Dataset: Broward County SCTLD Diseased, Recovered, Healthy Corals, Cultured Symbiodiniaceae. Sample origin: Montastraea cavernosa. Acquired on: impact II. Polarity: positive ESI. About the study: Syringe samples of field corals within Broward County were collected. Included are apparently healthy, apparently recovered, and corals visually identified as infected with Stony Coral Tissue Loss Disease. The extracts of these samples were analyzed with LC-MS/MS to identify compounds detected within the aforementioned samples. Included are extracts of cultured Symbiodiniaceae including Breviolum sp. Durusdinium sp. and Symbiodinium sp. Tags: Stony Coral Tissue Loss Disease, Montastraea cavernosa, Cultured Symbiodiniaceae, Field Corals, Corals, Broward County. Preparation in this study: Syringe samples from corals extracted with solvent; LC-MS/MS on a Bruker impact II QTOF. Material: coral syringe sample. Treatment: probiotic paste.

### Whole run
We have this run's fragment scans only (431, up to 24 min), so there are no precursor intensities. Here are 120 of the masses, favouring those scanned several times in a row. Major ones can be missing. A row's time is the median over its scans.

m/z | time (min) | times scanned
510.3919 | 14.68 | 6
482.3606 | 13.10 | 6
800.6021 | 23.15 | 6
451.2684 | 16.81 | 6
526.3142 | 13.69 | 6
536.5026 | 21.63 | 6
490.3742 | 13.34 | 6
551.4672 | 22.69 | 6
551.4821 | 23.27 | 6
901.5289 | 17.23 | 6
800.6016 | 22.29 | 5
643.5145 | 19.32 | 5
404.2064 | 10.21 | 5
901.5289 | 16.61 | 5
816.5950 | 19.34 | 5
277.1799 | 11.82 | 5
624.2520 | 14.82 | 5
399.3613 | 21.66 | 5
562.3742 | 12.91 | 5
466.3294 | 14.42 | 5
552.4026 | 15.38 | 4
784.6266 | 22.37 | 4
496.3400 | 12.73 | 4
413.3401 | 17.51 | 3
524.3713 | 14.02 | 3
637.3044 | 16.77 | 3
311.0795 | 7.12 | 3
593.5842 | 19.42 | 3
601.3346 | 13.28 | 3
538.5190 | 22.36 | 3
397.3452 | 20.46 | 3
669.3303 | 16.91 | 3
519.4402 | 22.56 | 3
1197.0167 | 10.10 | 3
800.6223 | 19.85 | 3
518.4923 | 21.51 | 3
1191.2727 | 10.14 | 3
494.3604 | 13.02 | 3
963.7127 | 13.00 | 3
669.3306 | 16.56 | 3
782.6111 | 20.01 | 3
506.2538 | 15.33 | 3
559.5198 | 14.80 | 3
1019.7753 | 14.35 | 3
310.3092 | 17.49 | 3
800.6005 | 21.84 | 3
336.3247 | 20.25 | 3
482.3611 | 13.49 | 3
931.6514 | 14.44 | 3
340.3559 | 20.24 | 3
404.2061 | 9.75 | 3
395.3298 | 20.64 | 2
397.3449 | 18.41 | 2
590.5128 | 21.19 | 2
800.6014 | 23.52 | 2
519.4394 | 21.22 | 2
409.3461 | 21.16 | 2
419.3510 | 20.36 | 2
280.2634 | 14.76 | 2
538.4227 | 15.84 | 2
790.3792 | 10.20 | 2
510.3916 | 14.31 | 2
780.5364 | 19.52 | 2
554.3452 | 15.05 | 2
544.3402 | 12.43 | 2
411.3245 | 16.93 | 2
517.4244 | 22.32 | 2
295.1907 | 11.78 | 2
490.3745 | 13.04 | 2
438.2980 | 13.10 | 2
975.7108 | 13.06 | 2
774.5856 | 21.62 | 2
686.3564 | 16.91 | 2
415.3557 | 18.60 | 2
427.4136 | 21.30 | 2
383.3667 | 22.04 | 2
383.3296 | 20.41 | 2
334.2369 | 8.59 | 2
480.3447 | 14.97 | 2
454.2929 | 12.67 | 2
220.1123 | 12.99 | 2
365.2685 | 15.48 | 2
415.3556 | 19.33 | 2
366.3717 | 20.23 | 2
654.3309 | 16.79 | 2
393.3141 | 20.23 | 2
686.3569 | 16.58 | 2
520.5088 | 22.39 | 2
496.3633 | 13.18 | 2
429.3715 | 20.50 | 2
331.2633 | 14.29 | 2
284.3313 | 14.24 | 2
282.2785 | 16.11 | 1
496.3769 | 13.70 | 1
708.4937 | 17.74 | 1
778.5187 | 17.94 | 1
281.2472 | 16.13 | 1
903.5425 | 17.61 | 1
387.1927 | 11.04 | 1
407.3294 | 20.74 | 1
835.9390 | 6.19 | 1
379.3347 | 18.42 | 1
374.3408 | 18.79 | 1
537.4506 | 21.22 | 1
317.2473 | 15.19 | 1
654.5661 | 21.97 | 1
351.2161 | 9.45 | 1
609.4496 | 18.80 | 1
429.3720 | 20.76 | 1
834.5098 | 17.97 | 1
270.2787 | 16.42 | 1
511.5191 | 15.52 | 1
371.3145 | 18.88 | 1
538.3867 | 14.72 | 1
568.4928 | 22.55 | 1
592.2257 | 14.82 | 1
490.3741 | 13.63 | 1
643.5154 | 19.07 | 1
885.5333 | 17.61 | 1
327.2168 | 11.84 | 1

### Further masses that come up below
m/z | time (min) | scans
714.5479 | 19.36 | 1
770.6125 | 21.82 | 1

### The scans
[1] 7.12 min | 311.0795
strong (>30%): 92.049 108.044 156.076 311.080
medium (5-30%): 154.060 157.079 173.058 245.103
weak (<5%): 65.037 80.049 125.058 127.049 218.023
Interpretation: Sulfadimethoxine, C12H14N4O4S, [M+H]+, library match (level 2). SMILES COc1cc(NS(=O)(=O)c2ccc(N)cc2)nc(OC)n1 No standard was run, so an isomer is possible.
Peak formulas, by exact mass: 65.037 = C5H5+; 80.049 = C5H6N+; 92.049 = C6H6N+ (piece *c1ccc(N)cc1); 108.044 = C6H6NO+; 127.049 = C5H7N2O2+; 154.060 = C6H8N3O2+ (piece *Nc1cc(OC)nc(OC)n1); 156.076 = C6H10N3O2+ (piece *Nc1cc(OC)nc(OC)n1); 173.058 = C9H7N3O+•; 218.023 = C6H8N3O4S+ (piece *S(=O)(=O)Nc1cc(OC)nc(OC)n1); 245.103 = C12H13N4O2+; 311.080 = C12H15N4O4S+ precursor

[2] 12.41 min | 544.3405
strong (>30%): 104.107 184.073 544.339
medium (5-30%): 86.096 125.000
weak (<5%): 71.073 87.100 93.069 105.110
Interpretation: Lipid: LPC 20:4 (C28H50NO7P, [M+H]+). The chain is known only by its carbons and double bonds.
Peak formulas, by exact mass: 86.096 = C5H12N+; 104.107 = C5H14NO+; 125.000 = C2H6O4P+; 184.073 = C5H15NO4P+; 544.339 = C28H51NO7P+ precursor

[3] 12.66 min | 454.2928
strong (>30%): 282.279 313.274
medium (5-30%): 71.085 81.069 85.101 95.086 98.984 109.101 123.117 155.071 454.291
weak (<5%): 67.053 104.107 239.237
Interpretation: lysophosphatidylethanolamine; LPE 16:0; C21H44NO7P; [M+H]+. Branching and the place of the chain on the backbone are not determined.
Peak formulas, by exact mass: 71.085 = C5H11+; 81.069 = C6H9+; 85.101 = C6H13+; 95.086 = C7H11+; 98.984 = H4O4P+; 109.101 = C8H13+; 123.117 = C9H15+; 282.279 = C18H36NO+; 313.274 = C19H37O3+; 454.291 = C21H45NO7P+ precursor

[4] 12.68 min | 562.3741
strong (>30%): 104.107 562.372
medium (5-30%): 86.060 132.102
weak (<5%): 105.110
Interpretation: Tentatively LDGCC 22:6, CCC=CCC=CCC=CCC=CCC=CCC=CCCC(=O)OCC(O)COC(OCC[N+](C)(C)C)C(=O)[O-] or a related isomer (C32H51NO7, [M+H]+). Estimated probability 0.68.
Peak formulas, by exact mass: 86.060 = C4H8NO+; 104.107 = C5H14NO+; 132.102 = C6H14NO2+; 562.372 = C32H52NO7+ precursor

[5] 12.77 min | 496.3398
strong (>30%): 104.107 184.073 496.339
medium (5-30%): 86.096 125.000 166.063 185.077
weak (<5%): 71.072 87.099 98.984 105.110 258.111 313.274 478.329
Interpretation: Lipid: LPC 16:0 (C24H50NO7P, [M+H]+). The spectrum gives chain length, not branching or attachment site.
Peak formulas, by exact mass: 86.096 = C5H12N+; 104.107 = C5H14NO+; 125.000 = C2H6O4P+; 166.063 = C5H13NO3P+; 184.073 = C5H15NO4P+; 496.339 = C24H51NO7P+ precursor

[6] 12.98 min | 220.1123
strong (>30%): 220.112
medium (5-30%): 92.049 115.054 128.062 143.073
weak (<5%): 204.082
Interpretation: [M+H]+ of C16H13N, probably N-phenyl-2H-naphthalen-1-imine, C1=Cc2ccccc2C(=Nc2ccccc2)C1. Estimated probability 0.72. Class: Naphthalenes.
Structure candidates for C16H13N [M+H]+, most likely first: N-phenyl-2H-naphthalen-1-imine, C1=Cc2ccccc2C(=Nc2ccccc2)C1 0.72; N-phenyl-1H-naphthalen-2-imine, C1=Cc2ccccc2CC1=Nc1ccccc1 0.06; other 0.22
Peak formulas, by exact mass: 92.049 = C6H6N+; 115.054 = C9H7+; 128.062 = C10H8+•; 143.073 = C10H9N+•; 220.112 = C16H14N+ precursor

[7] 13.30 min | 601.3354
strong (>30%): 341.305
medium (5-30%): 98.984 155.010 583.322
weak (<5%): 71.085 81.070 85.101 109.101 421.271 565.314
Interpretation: Probably LPI 18:0, C27H53O12P, as [M+H]+. Estimated probability 0.84.
Peak formulas, by exact mass: 85.101 = C6H13+; 98.984 = H4O4P+; 155.010 = C3H8O5P+; 341.305 = C21H41O3+; 565.314 = C27H50O10P+; 583.322 = C27H52O11P+

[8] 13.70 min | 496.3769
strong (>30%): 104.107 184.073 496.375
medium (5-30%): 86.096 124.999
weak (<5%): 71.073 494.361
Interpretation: Probably LPC O-17:0, C25H54NO6P, as [M+H]+. Estimated probability 0.80.
Peak formulas, by exact mass: 86.096 = C5H12N+; 104.107 = C5H14NO+; 124.999 = C2H6O4P+; 184.073 = C5H15NO4P+; 496.375 = C25H55NO6P+ precursor

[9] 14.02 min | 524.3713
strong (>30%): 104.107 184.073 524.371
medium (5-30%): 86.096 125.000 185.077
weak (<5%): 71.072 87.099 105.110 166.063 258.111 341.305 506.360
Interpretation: lysophosphatidylcholine; LPC 18:0; C26H54NO7P; [M+H]+. Branching and the place of the chain on the backbone are not determined.
Peak formulas, by exact mass: 86.096 = C5H12N+; 104.107 = C5H14NO+; 125.000 = C2H6O4P+; 166.063 = C5H13NO3P+; 184.073 = C5H15NO4P+; 524.371 = C26H55NO7P+ precursor

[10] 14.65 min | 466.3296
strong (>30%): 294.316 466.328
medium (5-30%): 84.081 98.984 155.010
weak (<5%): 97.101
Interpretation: Lipid LPE O-18:1 (C23H48NO6P, [M+H]+); chains and positions are not fixed. Estimated probability 0.93.
Peak formulas, by exact mass: 84.081 = C5H10N+; 97.101 = C7H13+; 98.984 = H4O4P+; 155.010 = C3H8O5P+; 294.316 = C20H40N+; 466.328 = C23H49NO6P+ precursor

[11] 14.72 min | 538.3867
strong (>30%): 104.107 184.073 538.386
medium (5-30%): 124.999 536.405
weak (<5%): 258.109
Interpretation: Lipid: LPC 19:0 (C27H56NO7P, [M+H]+). The spectrum gives chain length, not branching or attachment site.
Peak formulas, by exact mass: 104.107 = C5H14NO+; 124.999 = C2H6O4P+; 184.073 = C5H15NO4P+; 538.386 = C27H57NO7P+ precursor

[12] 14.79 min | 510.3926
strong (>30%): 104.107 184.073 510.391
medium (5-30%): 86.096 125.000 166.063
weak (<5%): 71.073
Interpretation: [M+H]+ of LPC O-18:0, C26H56NO6P; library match, given at the level the spectrum supports. The spectrum gives chain length, not branching or attachment site.
Peak formulas, by exact mass: 86.096 = C5H12N+; 104.107 = C5H14NO+; 125.000 = C2H6O4P+; 166.063 = C5H13NO3P+; 184.073 = C5H15NO4P+; 510.391 = C26H57NO6P+ precursor

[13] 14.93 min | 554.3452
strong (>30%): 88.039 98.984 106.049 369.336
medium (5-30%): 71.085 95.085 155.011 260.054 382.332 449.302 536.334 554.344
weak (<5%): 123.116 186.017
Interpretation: Lipid LPS 20:0 (C26H52NO9P, [M+H]+); chains and positions are not fixed. Estimated probability 0.92.
Peak formulas, by exact mass: 71.085 = C5H11+; 88.039 = C3H6NO2+; 95.085 = C7H11+; 98.984 = H4O4P+; 106.049 = C3H8NO3+; 155.011 = C3H8O5P+; 369.336 = C23H45O3+; 382.332 = C23H44NO3+; 449.302 = C23H46O6P+; 536.334 = C26H51NO8P+; 554.344 = C26H53NO9P+ precursor

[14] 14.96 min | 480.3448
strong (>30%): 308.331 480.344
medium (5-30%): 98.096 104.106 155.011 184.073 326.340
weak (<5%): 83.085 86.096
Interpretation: Lipid LPE O-19:1 (C24H50NO6P, [M+H]+); chains and positions are not fixed. Estimated probability 0.90.
Peak formulas, by exact mass: 98.096 = C6H12N+; 104.106 = C5H14NO+; 155.011 = C3H8O5P+; 184.073 = C5H15NO4P+; 308.331 = C21H42N+; 326.340 = C21H44NO+; 480.344 = C24H51NO6P+ precursor

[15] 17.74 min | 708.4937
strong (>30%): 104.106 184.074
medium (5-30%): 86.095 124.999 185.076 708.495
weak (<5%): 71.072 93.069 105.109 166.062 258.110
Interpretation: ether phosphatidylcholine; PC O-32:6; C40H70NO7P; [M+H]+.
Peak formulas, by exact mass: 86.095 = C5H12N+; 104.106 = C5H14NO+; 124.999 = C2H6O4P+; 184.074 = C5H15NO4P+; 708.495 = C40H71NO7P+ precursor

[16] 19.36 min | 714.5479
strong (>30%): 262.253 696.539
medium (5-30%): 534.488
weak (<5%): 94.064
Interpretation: Probably HexCer 34:2;O3, C40H75NO9, as [M+H]+. Estimated probability 0.73.
Peak formulas, by exact mass: 262.253 = C18H32N+; 534.488 = C34H64NO3+; 696.539 = C40H74NO8+

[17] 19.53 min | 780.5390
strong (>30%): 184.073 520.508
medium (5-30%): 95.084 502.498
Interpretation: Probably PI-Cer 34:1;O2, C40H78NO11P, as [M+H]+. Estimated probability 0.82.
Peak formulas, by exact mass: 184.073 = C5H15NO4P+; 502.498 = C34H64NO+; 520.508 = C34H66NO2+

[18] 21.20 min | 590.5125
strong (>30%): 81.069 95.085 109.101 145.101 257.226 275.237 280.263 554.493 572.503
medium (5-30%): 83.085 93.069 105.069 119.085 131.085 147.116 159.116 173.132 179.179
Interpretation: Tentatively the lipid Cer 37:4;O3 (C37H67NO4, [M+H]+). Estimated probability 0.72.
Peak formulas, by exact mass: 81.069 = C6H9+; 83.085 = C6H11+; 93.069 = C7H9+; 95.085 = C7H11+; 105.069 = C8H9+; 109.101 = C8H13+; 119.085 = C9H11+; 131.085 = C10H11+; 145.101 = C11H13+; 147.116 = C11H15+; 159.116 = C12H15+; 173.132 = C13H17+; 179.179 = C13H23+; 257.226 = C19H29+; 275.237 = C19H31O+; 280.263 = C18H34NO+; 554.493 = C37H64NO2+; 572.503 = C37H66NO3+

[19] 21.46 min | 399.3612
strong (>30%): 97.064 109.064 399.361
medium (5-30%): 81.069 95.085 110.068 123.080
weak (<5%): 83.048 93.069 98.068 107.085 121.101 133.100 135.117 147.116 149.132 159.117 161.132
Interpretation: [M+H]+ of C28H46O; best candidate, uncertain: campest-4-en-3-one, CC(C)C(C)CCC(C)C1CCC2C3CCC4=CC(=O)CCC4(C)C3CCC12C. Estimated probability 0.69.
Structure candidates for C28H46O [M+H]+, most likely first: campest-4-en-3-one, CC(C)C(C)CCC(C)C1CCC2C3CCC4=CC(=O)CCC4(C)C3CCC12C 0.69; CCC(C)CCCC(C)C1CCC2C3CCC4=CC(=O)CCC4(C)C3CCC12C 0.03; other 0.28
Peak formulas, by exact mass: 81.069 = C6H9+; 83.048 = C5H7O+; 95.085 = C7H11+; 97.064 = C6H9O+; 109.064 = C7H9O+; 123.080 = C8H11O+; 399.361 = C28H47O+ precursor

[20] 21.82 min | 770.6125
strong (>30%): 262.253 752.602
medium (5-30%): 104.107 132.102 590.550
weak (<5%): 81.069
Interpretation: Tentatively the lipid HexCer 38:2;O3 (C44H83NO9, [M+H]+). Estimated probability 0.67.
Peak formulas, by exact mass: 104.107 = C5H14NO+; 132.102 = C6H14NO2+; 262.253 = C18H32N+; 590.550 = C38H72NO3+; 752.602 = C44H82NO8+

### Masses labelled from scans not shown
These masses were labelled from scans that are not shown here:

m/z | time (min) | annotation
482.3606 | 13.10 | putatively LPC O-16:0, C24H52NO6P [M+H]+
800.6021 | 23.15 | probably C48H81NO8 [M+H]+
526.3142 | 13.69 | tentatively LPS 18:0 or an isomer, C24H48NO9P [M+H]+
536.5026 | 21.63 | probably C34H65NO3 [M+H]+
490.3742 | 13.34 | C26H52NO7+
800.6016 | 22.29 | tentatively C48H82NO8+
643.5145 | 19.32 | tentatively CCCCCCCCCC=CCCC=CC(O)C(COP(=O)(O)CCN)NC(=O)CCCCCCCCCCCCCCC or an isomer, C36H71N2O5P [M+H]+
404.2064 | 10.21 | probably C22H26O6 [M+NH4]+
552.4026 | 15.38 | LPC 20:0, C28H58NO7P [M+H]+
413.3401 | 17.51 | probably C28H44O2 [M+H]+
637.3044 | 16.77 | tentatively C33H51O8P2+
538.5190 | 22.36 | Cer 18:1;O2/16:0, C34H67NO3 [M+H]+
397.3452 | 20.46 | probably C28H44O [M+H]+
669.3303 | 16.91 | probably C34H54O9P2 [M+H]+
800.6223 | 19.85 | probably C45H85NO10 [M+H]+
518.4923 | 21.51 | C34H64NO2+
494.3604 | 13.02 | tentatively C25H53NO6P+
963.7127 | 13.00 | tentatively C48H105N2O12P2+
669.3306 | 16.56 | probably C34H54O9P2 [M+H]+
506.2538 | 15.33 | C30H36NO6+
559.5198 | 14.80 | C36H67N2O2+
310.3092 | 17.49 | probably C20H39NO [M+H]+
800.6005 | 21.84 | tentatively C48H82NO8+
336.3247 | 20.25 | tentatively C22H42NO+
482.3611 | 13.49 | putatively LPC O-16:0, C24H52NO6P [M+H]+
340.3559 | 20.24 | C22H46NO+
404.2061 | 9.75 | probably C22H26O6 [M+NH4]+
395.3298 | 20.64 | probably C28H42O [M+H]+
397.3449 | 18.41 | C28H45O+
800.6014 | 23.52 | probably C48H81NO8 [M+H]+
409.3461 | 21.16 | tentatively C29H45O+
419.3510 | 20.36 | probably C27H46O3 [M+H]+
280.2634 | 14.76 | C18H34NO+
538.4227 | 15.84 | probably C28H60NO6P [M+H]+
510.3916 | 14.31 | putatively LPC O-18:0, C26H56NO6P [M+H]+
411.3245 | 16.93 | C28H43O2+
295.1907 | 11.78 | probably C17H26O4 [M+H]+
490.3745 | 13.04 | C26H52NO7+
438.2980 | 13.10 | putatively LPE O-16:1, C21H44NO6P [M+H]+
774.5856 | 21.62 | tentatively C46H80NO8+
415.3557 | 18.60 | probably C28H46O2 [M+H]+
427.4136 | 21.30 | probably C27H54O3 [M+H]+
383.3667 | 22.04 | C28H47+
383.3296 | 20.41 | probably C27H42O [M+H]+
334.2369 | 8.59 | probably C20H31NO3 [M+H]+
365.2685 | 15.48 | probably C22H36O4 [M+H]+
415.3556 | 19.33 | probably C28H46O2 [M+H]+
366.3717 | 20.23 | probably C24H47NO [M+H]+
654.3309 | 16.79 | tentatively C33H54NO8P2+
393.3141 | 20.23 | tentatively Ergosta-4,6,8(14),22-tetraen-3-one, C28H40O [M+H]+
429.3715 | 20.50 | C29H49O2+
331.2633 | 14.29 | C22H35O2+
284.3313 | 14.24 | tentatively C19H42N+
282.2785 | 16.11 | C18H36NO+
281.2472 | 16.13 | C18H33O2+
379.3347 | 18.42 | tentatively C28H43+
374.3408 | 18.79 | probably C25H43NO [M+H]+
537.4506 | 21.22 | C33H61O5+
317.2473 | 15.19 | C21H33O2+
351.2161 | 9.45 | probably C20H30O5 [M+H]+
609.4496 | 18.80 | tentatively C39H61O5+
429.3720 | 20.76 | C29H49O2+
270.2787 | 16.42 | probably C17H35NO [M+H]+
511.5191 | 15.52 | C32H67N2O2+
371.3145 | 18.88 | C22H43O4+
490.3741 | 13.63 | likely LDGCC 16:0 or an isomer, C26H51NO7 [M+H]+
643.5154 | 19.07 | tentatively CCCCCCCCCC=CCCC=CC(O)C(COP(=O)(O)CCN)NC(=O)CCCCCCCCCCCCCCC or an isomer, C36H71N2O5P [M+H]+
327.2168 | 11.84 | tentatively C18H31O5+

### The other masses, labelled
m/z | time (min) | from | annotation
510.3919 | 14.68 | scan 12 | putatively LPC O-18:0, C26H56NO6P [M+H]+
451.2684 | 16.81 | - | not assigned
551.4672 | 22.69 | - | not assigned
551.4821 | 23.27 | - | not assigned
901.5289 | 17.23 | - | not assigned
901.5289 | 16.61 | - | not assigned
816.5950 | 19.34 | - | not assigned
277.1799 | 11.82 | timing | probably [M+H-H2O]+ of the molecule that gives 295.1907 (C17H26O4)
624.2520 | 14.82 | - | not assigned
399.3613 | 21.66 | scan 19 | tentatively campest-4-en-3-one, C28H46O [M+H]+
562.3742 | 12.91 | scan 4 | tentatively LDGCC 22:6 or an isomer, C32H51NO7 [M+H]+
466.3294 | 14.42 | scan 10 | LPE O-18:1, C23H48NO6P [M+H]+
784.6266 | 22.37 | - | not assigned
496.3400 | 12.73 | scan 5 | LPC 16:0, C24H50NO7P [M+H]+
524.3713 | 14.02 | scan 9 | LPC 18:0, C26H54NO7P [M+H]+
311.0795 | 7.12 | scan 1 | putatively Sulfadimethoxine, C12H14N4O4S [M+H]+, often an added standard
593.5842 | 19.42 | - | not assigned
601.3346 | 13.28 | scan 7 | likely LPI 18:0, C27H53O12P [M+H]+
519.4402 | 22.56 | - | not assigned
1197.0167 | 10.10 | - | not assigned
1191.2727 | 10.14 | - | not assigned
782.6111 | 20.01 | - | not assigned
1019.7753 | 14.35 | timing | probably [2M+H]+ of the molecule that gives 510.3916 (putatively LPC O-18:0)
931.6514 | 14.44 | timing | probably [2M+H]+ of the molecule that gives 466.3294 (LPE O-18:1)
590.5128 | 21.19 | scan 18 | tentatively Cer 37:4;O3, C37H67NO4 [M+H]+
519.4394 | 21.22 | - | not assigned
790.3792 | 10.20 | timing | probably [2M+NH4]+ of the molecule that gives 404.2064 (C22H26O6)
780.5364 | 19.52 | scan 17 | likely PI-Cer 34:1;O2, C40H78NO11P [M+H]+
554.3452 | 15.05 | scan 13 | LPS 20:0, C26H52NO9P [M+H]+
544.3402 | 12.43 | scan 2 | LPC 20:4, C28H50NO7P [M+H]+
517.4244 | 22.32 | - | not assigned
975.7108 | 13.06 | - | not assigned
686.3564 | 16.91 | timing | probably [M+NH4]+ of the molecule that gives 669.3303 (C34H54O9P2)
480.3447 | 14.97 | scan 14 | LPE O-19:1, C24H50NO6P [M+H]+
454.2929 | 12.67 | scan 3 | LPE 16:0, C21H44NO7P [M+H]+
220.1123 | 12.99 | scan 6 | likely N-phenyl-2H-naphthalen-1-imine, C16H13N [M+H]+
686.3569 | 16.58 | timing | probably [M+NH4]+ of the molecule that gives 669.3306 (C34H54O9P2)
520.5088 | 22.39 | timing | probably [M+H-H2O]+ of the molecule that gives 538.5190 (Cer 18:1;O2/16:0)
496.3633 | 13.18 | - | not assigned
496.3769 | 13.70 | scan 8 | likely LPC O-17:0, C25H54NO6P [M+H]+
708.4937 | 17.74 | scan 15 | PC O-32:6, C40H70NO7P [M+H]+
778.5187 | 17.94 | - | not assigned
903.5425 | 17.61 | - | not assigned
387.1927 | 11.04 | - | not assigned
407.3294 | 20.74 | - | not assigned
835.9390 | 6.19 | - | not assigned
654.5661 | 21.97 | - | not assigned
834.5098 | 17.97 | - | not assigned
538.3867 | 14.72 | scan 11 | LPC 19:0, C27H56NO7P [M+H]+
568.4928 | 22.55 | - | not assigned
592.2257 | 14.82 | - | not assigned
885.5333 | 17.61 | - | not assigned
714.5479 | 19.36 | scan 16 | likely HexCer 34:2;O3, C40H75NO9 [M+H]+
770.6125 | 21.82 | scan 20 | tentatively HexCer 38:2;O3, C44H83NO9 [M+H]+

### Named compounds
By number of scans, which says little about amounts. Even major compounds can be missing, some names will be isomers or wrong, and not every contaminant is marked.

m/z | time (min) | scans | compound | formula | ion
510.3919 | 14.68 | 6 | putatively LPC O-18:0 | C26H56NO6P | [M+H]+
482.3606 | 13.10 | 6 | putatively LPC O-16:0 | C24H52NO6P | [M+H]+
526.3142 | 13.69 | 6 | tentatively LPS 18:0 or an isomer | C24H48NO9P | [M+H]+
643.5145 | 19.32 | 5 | tentatively CCCCCCCCCC=CCCC=CC(O)C(COP(=O)(O)CCN)NC(=O)CCCCCCCCCCCCCCC or an isomer | C36H71N2O5P | [M+H]+
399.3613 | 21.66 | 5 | tentatively campest-4-en-3-one | C28H46O | [M+H]+
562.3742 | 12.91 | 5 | tentatively LDGCC 22:6 or an isomer | C32H51NO7 | [M+H]+
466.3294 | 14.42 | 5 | LPE O-18:1 | C23H48NO6P | [M+H]+
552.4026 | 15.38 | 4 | LPC 20:0 | C28H58NO7P | [M+H]+
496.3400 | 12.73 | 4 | LPC 16:0 | C24H50NO7P | [M+H]+
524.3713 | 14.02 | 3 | LPC 18:0 | C26H54NO7P | [M+H]+
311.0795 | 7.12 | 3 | putatively Sulfadimethoxine, often an added standard | C12H14N4O4S | [M+H]+
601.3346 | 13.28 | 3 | likely LPI 18:0 | C27H53O12P | [M+H]+
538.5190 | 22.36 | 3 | Cer 18:1;O2/16:0 | C34H67NO3 | [M+H]+
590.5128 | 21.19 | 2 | tentatively Cer 37:4;O3 | C37H67NO4 | [M+H]+
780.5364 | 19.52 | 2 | likely PI-Cer 34:1;O2 | C40H78NO11P | [M+H]+
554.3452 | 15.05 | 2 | LPS 20:0 | C26H52NO9P | [M+H]+
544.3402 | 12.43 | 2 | LPC 20:4 | C28H50NO7P | [M+H]+
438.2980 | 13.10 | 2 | putatively LPE O-16:1 | C21H44NO6P | [M+H]+
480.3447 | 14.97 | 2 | LPE O-19:1 | C24H50NO6P | [M+H]+
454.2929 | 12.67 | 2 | LPE 16:0 | C21H44NO7P | [M+H]+
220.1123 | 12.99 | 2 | likely N-phenyl-2H-naphthalen-1-imine | C16H13N | [M+H]+
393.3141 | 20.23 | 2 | tentatively Ergosta-4,6,8(14),22-tetraen-3-one | C28H40O | [M+H]+
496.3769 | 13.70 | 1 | likely LPC O-17:0 | C25H54NO6P | [M+H]+
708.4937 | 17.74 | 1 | PC O-32:6 | C40H70NO7P | [M+H]+
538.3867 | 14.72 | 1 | LPC 19:0 | C27H56NO7P | [M+H]+
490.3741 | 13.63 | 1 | likely LDGCC 16:0 or an isomer | C26H51NO7 | [M+H]+
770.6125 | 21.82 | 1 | tentatively HexCer 38:2;O3 | C44H83NO9 | [M+H]+
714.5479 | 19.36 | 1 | likely HexCer 34:2;O3 | C40H75NO9 | [M+H]+